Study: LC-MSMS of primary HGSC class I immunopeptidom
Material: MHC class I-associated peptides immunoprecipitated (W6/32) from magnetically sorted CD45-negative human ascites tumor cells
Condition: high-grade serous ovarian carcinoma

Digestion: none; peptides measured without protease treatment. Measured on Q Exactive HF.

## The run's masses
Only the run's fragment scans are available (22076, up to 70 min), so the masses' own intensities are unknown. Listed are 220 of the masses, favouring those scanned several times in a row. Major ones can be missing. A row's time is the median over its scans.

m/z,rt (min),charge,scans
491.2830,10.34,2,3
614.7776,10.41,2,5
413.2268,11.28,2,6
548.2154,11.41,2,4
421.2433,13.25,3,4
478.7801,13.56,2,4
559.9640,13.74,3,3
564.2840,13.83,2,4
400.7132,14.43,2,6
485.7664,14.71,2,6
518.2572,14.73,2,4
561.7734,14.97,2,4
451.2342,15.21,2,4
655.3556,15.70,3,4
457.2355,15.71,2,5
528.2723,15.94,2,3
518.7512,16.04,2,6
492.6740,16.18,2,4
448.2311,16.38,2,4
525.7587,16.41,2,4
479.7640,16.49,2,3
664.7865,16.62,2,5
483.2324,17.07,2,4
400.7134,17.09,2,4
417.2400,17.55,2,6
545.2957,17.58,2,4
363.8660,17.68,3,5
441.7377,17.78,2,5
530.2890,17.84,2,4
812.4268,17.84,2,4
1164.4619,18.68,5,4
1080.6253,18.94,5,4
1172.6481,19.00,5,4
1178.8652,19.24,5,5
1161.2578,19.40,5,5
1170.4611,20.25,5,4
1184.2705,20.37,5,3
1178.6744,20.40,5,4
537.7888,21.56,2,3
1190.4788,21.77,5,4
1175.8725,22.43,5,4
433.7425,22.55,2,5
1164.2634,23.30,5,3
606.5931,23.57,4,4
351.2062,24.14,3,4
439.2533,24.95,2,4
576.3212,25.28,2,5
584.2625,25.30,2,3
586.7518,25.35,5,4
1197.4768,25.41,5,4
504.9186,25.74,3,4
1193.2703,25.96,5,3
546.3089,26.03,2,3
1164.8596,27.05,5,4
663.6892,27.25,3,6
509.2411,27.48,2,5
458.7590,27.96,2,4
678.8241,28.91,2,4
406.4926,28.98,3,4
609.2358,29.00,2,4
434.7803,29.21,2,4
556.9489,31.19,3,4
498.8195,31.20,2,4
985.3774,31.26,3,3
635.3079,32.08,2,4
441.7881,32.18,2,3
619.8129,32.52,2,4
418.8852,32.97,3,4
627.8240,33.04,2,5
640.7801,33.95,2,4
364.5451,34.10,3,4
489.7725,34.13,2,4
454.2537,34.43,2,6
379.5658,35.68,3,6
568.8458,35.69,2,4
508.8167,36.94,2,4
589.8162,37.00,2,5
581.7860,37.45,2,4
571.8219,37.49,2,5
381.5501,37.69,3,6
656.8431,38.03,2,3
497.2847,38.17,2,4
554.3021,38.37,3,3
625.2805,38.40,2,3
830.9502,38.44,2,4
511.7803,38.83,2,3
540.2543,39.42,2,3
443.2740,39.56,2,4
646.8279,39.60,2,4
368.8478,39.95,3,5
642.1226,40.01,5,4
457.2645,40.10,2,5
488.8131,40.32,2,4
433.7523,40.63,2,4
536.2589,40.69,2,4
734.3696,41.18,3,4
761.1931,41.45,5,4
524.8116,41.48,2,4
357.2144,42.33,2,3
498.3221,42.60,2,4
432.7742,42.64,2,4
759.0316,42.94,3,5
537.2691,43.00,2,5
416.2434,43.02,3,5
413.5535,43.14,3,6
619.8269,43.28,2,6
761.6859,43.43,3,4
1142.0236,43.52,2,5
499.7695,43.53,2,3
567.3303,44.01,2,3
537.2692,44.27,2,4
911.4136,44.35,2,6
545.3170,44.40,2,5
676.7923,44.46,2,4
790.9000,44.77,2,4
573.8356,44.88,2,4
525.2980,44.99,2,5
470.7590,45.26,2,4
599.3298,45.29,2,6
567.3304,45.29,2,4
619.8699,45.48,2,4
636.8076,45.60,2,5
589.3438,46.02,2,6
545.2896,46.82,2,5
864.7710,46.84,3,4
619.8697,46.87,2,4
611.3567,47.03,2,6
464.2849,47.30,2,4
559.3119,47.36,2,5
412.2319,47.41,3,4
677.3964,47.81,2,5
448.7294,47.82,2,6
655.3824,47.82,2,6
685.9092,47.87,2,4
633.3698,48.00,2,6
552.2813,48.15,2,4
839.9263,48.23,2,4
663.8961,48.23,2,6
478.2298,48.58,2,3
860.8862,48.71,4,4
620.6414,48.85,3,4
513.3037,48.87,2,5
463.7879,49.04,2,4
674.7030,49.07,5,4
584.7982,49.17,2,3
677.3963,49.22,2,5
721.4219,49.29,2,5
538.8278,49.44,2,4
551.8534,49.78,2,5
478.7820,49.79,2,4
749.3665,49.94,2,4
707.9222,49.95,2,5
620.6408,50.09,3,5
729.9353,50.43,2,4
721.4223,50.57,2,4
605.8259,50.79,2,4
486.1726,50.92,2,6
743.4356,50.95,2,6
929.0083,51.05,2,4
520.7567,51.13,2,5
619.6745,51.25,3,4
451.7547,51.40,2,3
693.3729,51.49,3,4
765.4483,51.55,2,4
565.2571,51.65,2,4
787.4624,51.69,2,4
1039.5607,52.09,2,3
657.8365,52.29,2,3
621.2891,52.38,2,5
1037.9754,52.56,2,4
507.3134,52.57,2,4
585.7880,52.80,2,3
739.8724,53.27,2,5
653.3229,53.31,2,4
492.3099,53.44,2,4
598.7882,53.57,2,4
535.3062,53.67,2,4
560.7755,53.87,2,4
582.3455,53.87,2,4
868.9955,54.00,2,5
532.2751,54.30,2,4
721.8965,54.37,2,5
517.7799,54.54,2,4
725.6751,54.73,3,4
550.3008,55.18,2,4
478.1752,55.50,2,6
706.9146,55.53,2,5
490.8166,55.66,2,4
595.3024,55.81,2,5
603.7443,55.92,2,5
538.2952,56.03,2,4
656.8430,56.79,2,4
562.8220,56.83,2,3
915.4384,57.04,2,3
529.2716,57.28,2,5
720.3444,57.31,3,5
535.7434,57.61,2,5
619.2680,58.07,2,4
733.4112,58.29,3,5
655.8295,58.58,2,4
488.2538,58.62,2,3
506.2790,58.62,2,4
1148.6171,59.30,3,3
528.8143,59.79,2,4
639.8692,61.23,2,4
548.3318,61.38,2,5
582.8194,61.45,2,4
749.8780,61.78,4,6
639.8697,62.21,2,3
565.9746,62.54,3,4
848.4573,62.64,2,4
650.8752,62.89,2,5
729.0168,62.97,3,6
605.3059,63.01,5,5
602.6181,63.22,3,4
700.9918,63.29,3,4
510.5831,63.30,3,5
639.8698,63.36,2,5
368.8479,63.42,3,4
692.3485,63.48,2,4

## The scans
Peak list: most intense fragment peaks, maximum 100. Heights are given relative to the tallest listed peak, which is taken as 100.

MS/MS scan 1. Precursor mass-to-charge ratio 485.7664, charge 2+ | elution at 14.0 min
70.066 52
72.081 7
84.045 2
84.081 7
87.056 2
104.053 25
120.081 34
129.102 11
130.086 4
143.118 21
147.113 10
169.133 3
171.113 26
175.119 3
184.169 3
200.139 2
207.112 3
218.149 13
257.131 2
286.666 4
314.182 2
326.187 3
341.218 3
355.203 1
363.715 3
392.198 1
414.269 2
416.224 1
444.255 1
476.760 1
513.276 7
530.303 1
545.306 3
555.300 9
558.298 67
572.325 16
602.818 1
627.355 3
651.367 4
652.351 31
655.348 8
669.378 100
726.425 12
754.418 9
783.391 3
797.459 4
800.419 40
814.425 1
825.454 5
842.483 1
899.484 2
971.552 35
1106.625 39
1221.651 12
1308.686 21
Assigned peaks:
- y1, 175.119
- y5, 572.325
- y5++, 286.666
- y6, 669.378
- y7, 800.419
- y8, 899.484
- b2, 171.113
- y5-NH3, 555.300
- y6-H2O, 651.367
- y6-NH3, 652.351
- y6-H2O++, 326.187
- y7-NH3, 783.391
- y7-NH3++, 392.198
- a2, 143.118
- prec-H2O++, 476.760
- Imm-P, 70.066
- Imm-V, 72.081
- Imm-M, 104.053
First choice: AVMPPGRSR
Certainty: 99%

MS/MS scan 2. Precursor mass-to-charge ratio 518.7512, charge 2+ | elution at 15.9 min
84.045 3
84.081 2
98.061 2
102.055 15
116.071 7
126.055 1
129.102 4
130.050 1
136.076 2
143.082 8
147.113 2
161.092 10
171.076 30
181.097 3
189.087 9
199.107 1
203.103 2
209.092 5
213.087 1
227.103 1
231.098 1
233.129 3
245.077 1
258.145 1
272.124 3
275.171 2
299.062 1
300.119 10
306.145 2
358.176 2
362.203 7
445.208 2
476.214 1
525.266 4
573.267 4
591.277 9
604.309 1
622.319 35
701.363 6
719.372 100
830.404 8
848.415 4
Assigned peaks:
- y1, 147.113
- y2, 275.171
- y3, 362.203
- y4, 525.266
- y5, 622.319
- y6, 719.372
- y7, 848.415
- b2, 189.087
- y1-H2O, 129.102
- y2-NH3, 258.145
- y5-H2O, 604.309
- y6-H2O, 701.363
- y7-H2O, 830.404
- b2-H2O, 171.076
- b3-H2O, 300.119
- a2, 161.092
- int(EP-CO), 199.107
- int(TE-CO), 203.103
- int(EP-H2O), 209.092
- int(TE-H2O), 213.087
- int(EP), 227.103
- int(TE), 231.098
- int(PPY), 358.176
- int(PPYS), 445.208
- int(PYSQ), 476.214
- int(PPYSQ), 573.267
- Imm-E-H2O, 84.045
- Imm-K-NH3, 84.081
- Imm-E, 102.055
- Imm-Y, 136.076
First choice: STEPPYSQK
Certainty: 99%

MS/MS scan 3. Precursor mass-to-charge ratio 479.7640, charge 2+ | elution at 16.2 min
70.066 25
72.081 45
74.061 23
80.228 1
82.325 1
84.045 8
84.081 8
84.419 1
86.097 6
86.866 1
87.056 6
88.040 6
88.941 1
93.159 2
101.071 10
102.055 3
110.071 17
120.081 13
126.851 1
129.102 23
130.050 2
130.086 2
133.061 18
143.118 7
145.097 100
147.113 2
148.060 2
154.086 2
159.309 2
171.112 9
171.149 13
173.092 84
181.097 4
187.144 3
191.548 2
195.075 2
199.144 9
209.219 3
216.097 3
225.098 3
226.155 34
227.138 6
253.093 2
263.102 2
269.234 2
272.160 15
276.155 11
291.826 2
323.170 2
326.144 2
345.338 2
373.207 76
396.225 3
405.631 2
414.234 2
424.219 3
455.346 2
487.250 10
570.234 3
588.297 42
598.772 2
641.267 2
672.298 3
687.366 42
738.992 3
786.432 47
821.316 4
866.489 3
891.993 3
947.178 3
Assigned peaks:
- y1, 148.060
- y2, 276.155
- y3, 373.207
- y4, 487.250
- y5, 588.297
- y6, 687.366
- y7, 786.432
- b2, 173.092
- b3, 272.160
- y1-H2O, 130.050
- a1, 74.061
- a2, 145.097
- int(AV-CO), 143.118
- int(AV), 171.112
- int(VV-CO), 171.149
- int(VV), 199.144
- int(TN), 216.097
- int(PK), 226.155
- int(VVTN), 414.234
- Imm-P, 70.066
- Imm-V, 72.081
- Imm-E-H2O, 84.045
- Imm-K-NH3, 84.081
- Imm-N, 87.056
- Imm-E, 102.055
First choice: TAVVTNPKE
Certainty: 99%

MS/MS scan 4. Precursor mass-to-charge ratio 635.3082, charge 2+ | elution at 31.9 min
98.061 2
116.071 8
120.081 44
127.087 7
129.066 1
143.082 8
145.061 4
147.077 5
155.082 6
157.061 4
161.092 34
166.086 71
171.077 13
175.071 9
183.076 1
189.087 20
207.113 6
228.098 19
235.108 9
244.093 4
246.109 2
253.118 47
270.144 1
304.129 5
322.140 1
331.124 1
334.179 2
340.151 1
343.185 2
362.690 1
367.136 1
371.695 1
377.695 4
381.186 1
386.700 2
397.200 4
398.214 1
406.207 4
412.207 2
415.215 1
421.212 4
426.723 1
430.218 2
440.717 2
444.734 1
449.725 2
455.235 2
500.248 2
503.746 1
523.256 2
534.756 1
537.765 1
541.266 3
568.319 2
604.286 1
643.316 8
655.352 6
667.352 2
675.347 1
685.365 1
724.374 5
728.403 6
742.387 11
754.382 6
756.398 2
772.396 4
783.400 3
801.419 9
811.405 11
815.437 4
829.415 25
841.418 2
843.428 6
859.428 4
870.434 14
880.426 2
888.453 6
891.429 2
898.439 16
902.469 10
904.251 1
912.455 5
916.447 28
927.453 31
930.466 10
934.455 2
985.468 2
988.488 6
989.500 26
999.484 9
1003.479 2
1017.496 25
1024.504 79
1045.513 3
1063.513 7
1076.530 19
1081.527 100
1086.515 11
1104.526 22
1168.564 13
Assigned peaks:
- y1, 166.086
- y2, 253.118
- y3, 340.151
- y7, 783.400
- y8, 870.434
- y9, 927.453
- y10, 1024.504
- y11, 1081.527
- y11++, 541.266
- y12, 1168.564
- b2, 189.087
- b3, 246.109
- b7, 643.316
- b8, 756.398
- b9, 843.428
- b10, 930.466
- b11, 1017.496
- b12, 1104.526
- y2-H2O, 235.108
- y3-H2O, 322.140
- y11-H2O, 1063.513
- b2-H2O, 171.077
- b3-H2O, 228.098
- b10-H2O, 912.455
- b11-H2O, 999.484
- b11-H2O++, 500.248
- b12-H2O, 1086.515
- a2, 161.092
- a8, 728.403
- a9, 815.437
- a10, 902.469
- a11, 989.500
- a12, 1076.530
- int(GP-CO), 127.087
- int(SG), 145.061
- int(SS-CO), 147.077
- int(GP), 155.082
- int(SS-H2O), 157.061
- int(SS), 175.071
- int(PGSR), 398.214
- Imm-F, 120.081
First choice: TSGPGSRISSSSF
Certainty: 99%

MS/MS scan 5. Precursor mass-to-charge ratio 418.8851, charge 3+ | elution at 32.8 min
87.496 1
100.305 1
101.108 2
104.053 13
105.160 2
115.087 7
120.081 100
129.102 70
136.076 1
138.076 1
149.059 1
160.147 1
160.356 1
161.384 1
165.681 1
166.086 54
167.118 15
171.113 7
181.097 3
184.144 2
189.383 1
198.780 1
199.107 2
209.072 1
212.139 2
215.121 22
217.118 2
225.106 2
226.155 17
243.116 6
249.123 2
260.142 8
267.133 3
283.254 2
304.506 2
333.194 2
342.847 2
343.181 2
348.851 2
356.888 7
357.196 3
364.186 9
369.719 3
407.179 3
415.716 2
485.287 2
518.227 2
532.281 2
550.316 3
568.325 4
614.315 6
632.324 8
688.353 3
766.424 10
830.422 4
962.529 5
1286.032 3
Assigned peaks:
- y1, 166.086
- y2, 267.133
- y3, 364.186
- b2, 260.142
- b3, 357.196
- b4, 485.287
- b5, 632.324
- y2-H2O, 249.123
- b2-NH3, 243.116
- b5-CH4SO, 568.325
- b5-H2O, 614.315
- a1, 101.108
- int(PT-CO), 171.113
- int(PT-H2O), 181.097
- int(PT), 199.107
- int(PK), 226.155
- int(M[Oxidation]KM), 407.179
- Imm-M, 104.053
- Imm-F, 120.081
First choice: KMPKM[Oxidation]KMPTF
Certainty: 95%

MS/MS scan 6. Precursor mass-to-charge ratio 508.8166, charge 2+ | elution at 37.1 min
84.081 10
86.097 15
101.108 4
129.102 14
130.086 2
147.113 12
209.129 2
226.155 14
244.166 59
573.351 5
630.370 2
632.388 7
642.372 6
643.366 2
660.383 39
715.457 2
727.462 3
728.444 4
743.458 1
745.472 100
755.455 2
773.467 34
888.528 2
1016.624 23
Assigned peaks:
- y1, 147.113
- y2, 244.166
- b5, 573.351
- b6, 660.383
- b7, 773.467
- y1-H2O, 129.102
- y1-NH3, 130.086
- y2-H2O, 226.155
- b6-H2O, 642.372
- b7-H2O, 755.455
- a6, 632.388
- a7, 745.472
- prec, 1016.624
- Imm-K-NH3, 84.081
- Imm-L/I, 86.097
- Imm-K, 101.108
First choice: RLFVGSIPK
Certainty: 99%

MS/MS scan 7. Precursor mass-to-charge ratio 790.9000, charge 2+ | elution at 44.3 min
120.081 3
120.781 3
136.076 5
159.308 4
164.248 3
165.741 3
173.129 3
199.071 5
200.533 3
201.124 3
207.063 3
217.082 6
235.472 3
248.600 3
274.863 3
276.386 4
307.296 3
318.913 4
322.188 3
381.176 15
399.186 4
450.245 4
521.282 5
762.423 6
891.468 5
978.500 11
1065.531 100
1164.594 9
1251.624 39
Assigned peaks:
- y2, 322.188
- y3, 450.245
- y4, 521.282
- y6, 762.423
- y7, 891.468
- y8, 978.500
- y9, 1065.531
- y10, 1164.594
- y11, 1251.624
- b2, 217.082
- b2-H2O, 199.071
- b4-H2O, 399.186
- int(SI-CO), 173.129
- int(SI), 201.124
- Imm-F, 120.081
First choice: ESISVSSEQLAQFR
Certainty: 99%

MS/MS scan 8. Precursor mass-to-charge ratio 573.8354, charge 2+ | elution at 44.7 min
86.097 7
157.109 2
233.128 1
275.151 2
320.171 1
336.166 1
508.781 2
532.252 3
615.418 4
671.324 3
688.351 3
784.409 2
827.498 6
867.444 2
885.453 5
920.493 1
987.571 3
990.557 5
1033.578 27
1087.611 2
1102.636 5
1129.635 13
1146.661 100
Assigned peaks:
- y5, 615.418
- y7, 827.498
- y8, 990.557
- b2, 320.171
- b4, 532.252
- b5, 688.351
- b5-NH3, 671.324
- b5-NH3++, 336.166
- b6-NH3, 784.409
- b7-NH3, 885.453
- prec, 1146.661
- Imm-L/I, 86.097
First choice: RYPDRITLI
Certainty: 99%

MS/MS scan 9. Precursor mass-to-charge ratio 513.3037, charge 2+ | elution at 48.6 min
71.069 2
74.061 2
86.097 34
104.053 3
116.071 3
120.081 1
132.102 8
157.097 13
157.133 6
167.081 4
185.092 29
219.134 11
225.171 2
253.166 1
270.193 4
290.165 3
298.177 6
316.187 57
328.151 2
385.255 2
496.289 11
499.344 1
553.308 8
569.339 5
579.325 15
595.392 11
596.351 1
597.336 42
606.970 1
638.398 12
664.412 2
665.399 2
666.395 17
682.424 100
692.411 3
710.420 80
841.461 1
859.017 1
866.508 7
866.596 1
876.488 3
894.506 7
Assigned peaks:
- y1, 132.102
- y2, 219.134
- y3, 316.187
- b2, 270.193
- b4, 496.289
- b5, 597.336
- b6, 710.420
- b8, 894.506
- y3-H2O, 298.177
- b2-NH3, 253.166
- b5-H2O, 579.325
- b5-H2O++, 290.165
- b6-H2O, 692.411
- b8-H2O, 876.488
- a5, 569.339
- a6, 682.424
- a8, 866.508
- int(PS-CO), 157.097
- int(PS-H2O), 167.081
- int(PS), 185.092
- int(PET), 328.151
- Imm-T, 74.061
- Imm-L/I, 86.097
First choice: RLPETLPSL
Certainty: 99%

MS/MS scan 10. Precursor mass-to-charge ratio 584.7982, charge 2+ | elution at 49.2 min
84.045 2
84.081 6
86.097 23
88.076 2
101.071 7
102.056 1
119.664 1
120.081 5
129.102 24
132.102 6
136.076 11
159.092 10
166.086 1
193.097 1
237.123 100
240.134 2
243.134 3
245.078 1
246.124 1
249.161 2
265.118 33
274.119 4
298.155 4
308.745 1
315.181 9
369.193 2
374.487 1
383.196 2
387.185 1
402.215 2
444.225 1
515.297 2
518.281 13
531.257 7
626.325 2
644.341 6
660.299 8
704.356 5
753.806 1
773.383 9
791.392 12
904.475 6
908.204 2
Assigned peaks:
- y1, 132.102
- y4, 518.281
- y5, 704.356
- y6, 791.392
- y7, 904.475
- b2, 265.118
- y2-H2O, 243.134
- y6-H2O, 773.383
- y7-NH3++, 444.225
- a2, 237.123
- int(SW-CO), 246.124
- int(SW), 274.119
- int(WK), 315.181
- int(KEE), 387.185
- int(SWK), 402.215
- int(ISWK), 515.297
- int(SWKE), 531.257
- Imm-E-H2O, 84.045
- Imm-K-NH3, 84.081
- Imm-L/I, 86.097
- Imm-E, 102.056
- Imm-Y, 136.076
- Imm-W, 159.092
First choice: TYISWKEEL
Certainty: 99%

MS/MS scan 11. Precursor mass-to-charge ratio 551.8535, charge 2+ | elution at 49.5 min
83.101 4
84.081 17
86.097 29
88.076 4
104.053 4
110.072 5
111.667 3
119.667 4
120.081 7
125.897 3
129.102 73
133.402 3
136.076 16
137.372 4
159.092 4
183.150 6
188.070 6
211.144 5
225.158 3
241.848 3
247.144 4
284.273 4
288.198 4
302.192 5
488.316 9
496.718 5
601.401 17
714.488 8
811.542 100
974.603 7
Assigned peaks:
- y2, 288.198
- y4, 488.316
- y5, 601.401
- y6, 714.488
- y7, 811.542
- y8, 974.603
- int(PL-CO), 183.150
- int(PL), 211.144
- Imm-K-NH3, 84.081
- Imm-L/I, 86.097
- Imm-Y, 136.076
First choice: KYPLLISRI
Certainty: 99%

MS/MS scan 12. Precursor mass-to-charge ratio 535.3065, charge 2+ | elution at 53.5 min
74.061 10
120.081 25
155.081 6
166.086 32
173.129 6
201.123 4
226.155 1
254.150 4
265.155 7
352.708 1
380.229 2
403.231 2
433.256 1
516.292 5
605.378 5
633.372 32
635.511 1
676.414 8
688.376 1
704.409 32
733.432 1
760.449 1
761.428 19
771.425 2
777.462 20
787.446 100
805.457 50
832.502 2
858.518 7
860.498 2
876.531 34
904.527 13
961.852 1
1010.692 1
Assigned peaks:
- y1, 166.086
- y2, 265.155
- b3, 433.256
- b5, 633.372
- b6, 704.409
- b6++, 352.708
- b7, 805.457
- b7++, 403.231
- b8, 904.527
- b4-H2O, 516.292
- b7-H2O, 787.446
- a5, 605.378
- a6, 676.414
- a7, 777.462
- a8, 876.531
- int(TV-CO), 173.129
- int(TV), 201.123
- Imm-T, 74.061
- Imm-F, 120.081
First choice: RYLTVATVF
Certainty: 99%

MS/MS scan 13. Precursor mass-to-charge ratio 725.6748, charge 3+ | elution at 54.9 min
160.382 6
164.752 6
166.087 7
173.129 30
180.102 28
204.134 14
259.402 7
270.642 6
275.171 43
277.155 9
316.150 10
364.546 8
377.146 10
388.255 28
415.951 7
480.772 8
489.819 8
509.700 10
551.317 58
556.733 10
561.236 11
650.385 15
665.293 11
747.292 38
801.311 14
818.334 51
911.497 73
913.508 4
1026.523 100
Assigned peaks:
- y2, 204.134
- y3, 275.171
- y4, 388.255
- y5, 551.317
- y6, 650.385
- y9, 911.497
- y10, 1026.523
- b5, 561.236
- b7, 747.292
- b8, 818.334
- b8-NH3, 801.311
- int(YI), 277.155
- int(SLD), 316.150
- int(DGGF), 377.146
First choice: IM[Oxidation]NGEADAMSLDGGFVYIAGK
Certainty: 98%

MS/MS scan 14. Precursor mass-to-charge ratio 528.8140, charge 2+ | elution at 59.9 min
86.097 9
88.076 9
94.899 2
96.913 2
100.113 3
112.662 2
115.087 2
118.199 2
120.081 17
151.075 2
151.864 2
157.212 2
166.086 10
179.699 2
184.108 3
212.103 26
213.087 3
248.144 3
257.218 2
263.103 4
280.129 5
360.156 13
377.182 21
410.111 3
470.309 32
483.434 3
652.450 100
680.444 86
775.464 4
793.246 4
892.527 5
Assigned peaks:
- y1, 166.086
- y2, 280.129
- y3, 377.182
- b4, 470.309
- b6, 680.444
- y2-NH3, 263.103
- y3-NH3, 360.156
- a6, 652.450
- int(PN-CO), 184.108
- int(PN), 212.103
- Imm-L/I, 86.097
- Imm-F, 120.081
First choice: RISLPLPNF
Certainty: 99%

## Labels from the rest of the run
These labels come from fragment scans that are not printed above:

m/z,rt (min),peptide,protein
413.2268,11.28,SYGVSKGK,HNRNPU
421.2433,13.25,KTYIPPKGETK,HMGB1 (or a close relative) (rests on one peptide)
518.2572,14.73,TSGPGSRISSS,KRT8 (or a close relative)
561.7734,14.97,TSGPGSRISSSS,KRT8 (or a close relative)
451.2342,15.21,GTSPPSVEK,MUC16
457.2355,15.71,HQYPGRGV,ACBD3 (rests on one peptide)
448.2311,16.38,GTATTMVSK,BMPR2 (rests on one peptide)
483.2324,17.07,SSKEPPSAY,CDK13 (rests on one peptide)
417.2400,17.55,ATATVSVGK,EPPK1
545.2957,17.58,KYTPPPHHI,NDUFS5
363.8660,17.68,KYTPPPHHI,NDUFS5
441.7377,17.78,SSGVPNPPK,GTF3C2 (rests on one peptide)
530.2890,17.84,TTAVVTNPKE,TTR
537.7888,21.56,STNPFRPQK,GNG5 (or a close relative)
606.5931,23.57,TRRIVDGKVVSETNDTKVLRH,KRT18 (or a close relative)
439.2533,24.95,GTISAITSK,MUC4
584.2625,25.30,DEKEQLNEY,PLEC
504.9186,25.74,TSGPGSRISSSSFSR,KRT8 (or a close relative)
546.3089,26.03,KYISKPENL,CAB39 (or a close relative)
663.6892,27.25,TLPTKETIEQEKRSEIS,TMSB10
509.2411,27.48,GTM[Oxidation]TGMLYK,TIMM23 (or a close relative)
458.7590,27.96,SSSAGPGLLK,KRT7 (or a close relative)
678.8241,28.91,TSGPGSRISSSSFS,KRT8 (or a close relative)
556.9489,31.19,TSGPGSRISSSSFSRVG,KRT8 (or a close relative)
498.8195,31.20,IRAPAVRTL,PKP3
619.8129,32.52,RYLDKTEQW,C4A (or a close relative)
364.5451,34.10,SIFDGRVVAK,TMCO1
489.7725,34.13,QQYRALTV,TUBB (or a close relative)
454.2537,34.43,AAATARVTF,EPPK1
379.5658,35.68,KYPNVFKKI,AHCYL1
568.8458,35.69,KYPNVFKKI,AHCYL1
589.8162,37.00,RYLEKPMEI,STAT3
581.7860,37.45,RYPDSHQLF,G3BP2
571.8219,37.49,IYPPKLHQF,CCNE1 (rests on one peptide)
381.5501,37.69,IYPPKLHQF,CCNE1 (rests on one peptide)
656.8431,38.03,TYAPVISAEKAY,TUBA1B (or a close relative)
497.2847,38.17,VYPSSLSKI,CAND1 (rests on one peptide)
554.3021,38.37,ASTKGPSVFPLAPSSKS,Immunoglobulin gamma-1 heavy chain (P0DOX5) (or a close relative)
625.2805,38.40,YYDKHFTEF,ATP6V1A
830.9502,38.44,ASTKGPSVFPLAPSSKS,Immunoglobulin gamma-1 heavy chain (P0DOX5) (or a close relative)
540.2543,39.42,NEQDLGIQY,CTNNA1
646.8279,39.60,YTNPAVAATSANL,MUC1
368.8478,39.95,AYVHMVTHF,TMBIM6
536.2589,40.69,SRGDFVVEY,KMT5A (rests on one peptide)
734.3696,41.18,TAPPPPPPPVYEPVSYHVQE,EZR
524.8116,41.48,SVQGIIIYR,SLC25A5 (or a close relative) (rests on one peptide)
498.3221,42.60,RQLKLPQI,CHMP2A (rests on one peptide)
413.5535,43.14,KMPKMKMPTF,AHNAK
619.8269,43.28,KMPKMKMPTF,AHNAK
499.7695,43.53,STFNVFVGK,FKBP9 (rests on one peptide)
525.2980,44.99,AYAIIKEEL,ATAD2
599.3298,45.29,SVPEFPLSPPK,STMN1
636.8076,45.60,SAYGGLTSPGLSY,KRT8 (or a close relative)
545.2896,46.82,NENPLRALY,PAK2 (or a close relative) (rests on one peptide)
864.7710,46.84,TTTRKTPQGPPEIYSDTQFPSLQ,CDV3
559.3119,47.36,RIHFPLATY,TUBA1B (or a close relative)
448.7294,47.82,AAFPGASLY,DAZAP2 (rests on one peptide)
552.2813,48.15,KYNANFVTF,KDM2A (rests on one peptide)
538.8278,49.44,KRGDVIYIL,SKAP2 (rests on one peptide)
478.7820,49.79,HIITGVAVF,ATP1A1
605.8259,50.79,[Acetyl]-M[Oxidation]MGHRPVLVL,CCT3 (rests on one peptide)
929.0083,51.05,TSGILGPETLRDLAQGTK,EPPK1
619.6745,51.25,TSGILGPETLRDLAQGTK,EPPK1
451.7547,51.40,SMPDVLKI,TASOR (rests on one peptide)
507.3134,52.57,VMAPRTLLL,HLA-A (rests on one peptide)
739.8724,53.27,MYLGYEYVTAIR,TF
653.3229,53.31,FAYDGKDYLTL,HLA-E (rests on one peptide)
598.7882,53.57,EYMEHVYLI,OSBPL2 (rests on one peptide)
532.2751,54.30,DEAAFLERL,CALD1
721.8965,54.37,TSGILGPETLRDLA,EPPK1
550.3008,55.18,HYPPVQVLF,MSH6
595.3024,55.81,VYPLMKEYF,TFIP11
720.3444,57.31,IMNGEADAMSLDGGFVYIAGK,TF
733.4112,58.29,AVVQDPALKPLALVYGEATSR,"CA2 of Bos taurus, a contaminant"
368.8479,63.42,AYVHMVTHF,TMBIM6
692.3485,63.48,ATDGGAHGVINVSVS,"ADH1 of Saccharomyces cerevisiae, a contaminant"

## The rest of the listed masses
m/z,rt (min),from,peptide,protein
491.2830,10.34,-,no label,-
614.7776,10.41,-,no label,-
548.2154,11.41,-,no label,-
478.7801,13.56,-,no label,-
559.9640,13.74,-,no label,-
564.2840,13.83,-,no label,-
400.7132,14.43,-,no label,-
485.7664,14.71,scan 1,AVMPPGRSR,EPS8L1
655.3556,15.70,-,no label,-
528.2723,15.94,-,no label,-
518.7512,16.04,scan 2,STEPPYSQK,EEF1A1 (or a close relative)
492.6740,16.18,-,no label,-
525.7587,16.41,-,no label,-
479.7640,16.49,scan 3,TAVVTNPKE,TTR
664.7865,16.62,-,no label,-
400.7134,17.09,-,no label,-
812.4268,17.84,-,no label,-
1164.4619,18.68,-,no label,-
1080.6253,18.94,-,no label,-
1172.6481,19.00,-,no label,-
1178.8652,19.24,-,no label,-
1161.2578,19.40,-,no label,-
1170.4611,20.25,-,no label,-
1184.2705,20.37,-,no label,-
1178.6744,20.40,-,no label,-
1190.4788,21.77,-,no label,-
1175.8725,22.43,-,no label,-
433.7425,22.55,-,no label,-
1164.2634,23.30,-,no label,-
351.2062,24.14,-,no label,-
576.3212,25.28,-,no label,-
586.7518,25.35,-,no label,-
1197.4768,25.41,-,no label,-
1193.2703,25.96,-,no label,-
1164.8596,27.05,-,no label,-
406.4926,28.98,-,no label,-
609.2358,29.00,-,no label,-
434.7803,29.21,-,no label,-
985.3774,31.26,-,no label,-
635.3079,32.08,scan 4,TSGPGSRISSSSF,KRT8 (or a close relative)
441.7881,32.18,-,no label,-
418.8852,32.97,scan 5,KMPKM[Oxidation]KMPTF,AHNAK
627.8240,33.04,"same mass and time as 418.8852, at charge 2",KMPKM[Oxidation]KMPTF,AHNAK
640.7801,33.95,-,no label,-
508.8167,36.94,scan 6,RLFVGSIPK,SYNCRIP (or a close relative)
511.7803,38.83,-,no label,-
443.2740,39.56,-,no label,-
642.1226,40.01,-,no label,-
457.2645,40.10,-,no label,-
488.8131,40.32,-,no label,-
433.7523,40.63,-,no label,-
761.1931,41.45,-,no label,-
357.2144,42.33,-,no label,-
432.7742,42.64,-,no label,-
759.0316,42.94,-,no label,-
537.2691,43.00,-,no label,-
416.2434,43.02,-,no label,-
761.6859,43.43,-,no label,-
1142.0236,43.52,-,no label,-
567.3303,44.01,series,"probably an ethoxylated polymer, in a series 44.026 Da apart in neutral mass",-
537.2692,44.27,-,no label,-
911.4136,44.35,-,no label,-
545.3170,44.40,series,"probably an ethoxylated polymer, in a series 44.026 Da apart in neutral mass",-
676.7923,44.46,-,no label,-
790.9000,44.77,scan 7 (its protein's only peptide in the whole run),ESISVSSEQLAQFR,CA1 (rests on one peptide)
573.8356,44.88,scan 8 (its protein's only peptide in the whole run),RYPDRITLI,PPP4C (rests on one peptide)
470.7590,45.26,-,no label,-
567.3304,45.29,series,"probably an ethoxylated polymer, in a series 44.026 Da apart in neutral mass",-
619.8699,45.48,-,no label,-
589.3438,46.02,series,"probably an ethoxylated polymer, in a series 44.026 Da apart in neutral mass",-
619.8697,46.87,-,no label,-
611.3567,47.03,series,"probably an ethoxylated polymer, in a series 44.026 Da apart in neutral mass",-
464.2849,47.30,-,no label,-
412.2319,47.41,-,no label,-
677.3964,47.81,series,"probably an ethoxylated polymer, in a series 44.026 Da apart in neutral mass",-
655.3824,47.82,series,"probably an ethoxylated polymer, in a series 44.026 Da apart in neutral mass",-
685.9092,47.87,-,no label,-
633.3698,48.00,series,"probably an ethoxylated polymer, in a series 44.026 Da apart in neutral mass",-
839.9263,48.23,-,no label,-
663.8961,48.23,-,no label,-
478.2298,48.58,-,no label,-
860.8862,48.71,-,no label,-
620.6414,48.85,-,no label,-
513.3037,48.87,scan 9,RLPETLPSL,SCNN1A
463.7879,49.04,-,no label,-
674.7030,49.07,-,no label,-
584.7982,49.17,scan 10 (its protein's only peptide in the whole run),TYISWKEEL,VPS13C (rests on one peptide)
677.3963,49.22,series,"probably an ethoxylated polymer, in a series 44.026 Da apart in neutral mass",-
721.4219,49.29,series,"probably an ethoxylated polymer, in a series 44.026 Da apart in neutral mass",-
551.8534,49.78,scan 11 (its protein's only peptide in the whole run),KYPLLISRI,ARHGEF2 (rests on one peptide)
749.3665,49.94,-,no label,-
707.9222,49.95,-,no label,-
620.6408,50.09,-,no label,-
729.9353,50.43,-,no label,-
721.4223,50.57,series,"probably an ethoxylated polymer, in a series 44.026 Da apart in neutral mass",-
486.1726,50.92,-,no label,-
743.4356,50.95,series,"probably an ethoxylated polymer, in a series 44.026 Da apart in neutral mass",-
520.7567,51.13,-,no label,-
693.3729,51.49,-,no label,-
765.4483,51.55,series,"probably an ethoxylated polymer, in a series 44.026 Da apart in neutral mass",-
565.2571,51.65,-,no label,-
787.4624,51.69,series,"probably an ethoxylated polymer, in a series 44.026 Da apart in neutral mass",-
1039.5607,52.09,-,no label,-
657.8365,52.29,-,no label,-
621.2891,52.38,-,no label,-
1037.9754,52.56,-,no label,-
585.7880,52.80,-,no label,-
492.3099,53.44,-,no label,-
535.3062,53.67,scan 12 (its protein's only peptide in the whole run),RYLTVATVF,TUBB3 (or a close relative) (rests on one peptide)
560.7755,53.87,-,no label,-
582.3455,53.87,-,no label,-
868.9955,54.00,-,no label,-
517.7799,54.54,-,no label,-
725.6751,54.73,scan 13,IM[Oxidation]NGEADAMSLDGGFVYIAGK,TF
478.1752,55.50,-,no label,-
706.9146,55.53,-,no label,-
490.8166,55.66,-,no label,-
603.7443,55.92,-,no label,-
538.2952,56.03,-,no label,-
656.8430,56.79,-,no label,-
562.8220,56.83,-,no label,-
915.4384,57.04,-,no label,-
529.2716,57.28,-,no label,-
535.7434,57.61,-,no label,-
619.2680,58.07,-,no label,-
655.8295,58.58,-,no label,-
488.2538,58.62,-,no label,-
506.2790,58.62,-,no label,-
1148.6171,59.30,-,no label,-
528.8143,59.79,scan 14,RISLPLPNF,VIM
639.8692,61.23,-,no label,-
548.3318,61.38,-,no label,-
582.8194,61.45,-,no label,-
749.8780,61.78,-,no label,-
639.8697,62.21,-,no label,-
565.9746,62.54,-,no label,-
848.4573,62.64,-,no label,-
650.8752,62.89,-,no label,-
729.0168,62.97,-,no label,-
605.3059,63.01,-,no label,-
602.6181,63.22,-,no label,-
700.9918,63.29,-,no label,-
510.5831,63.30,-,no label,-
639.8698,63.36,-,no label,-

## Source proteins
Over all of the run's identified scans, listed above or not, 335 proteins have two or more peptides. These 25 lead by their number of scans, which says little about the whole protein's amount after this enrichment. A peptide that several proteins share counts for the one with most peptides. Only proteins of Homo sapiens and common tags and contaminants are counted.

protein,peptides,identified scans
"Keratin, type II cytoskeletal 8 (KRT8, P05787)",59,90
"Hemoglobin subunit alpha (HBA1, P69905)",5,74
"Hemoglobin subunit beta (HBB, P68871)",11,45
"Tubulin beta chain (TUBB, P07437)",11,36
"Keratin, type II cytoskeletal 7 (KRT7, P08729)",23,32
"Keratin, type I cytoskeletal 18 (KRT18, P05783)",15,31
"Neuroblast differentiation-associated protein AHNAK (AHNAK, Q09666)",11,30
"Bax inhibitor 1 (TMBIM6, P55061)",3,28
"Epiplakin (EPPK1, P58107)",7,24
"Tubulin alpha-1B chain (TUBA1B, P68363) (or a close relative)",14,23
"Alpha-1-antitrypsin (SERPINA1, P01009)",7,22
Immunoglobulin gamma-1 heavy chain (P0DOX5),11,21
"Mucin-16 (MUC16, Q8WXI7)",11,18
"Enolase 1 (ENO1, P00924, Saccharomyces cerevisiae), a common contaminant",8,18
"Keratin, type I cytoskeletal 19 (KRT19, P08727)",12,17
"Complement C3 (C3, P01024)",11,16
"Elongation factor 1-alpha 1 (EEF1A1, P68104) (or a close relative)",7,15
"Plectin (PLEC, Q15149)",9,14
"Large ribosomal subunit protein eL38 (RPL38, P63173)",7,14
"Thymosin beta-10 (TMSB10, P63313)",7,14
"Microtubule-associated protein 4 (MAP4, P27816)",11,12
"NADH dehydrogenase [ubiquinone] iron-sulfur protein 5 (NDUFS5, O43920)",2,12
"Immunoglobulin G-binding protein G (spg, P06654, Streptococcus sp.), a common contaminant",9,11
"Sodium/potassium-transporting ATPase subunit alpha-1 (ATP1A1, P05023)",7,11
"Complement C4-A (C4A, P0C0L4) (or a close relative)",6,11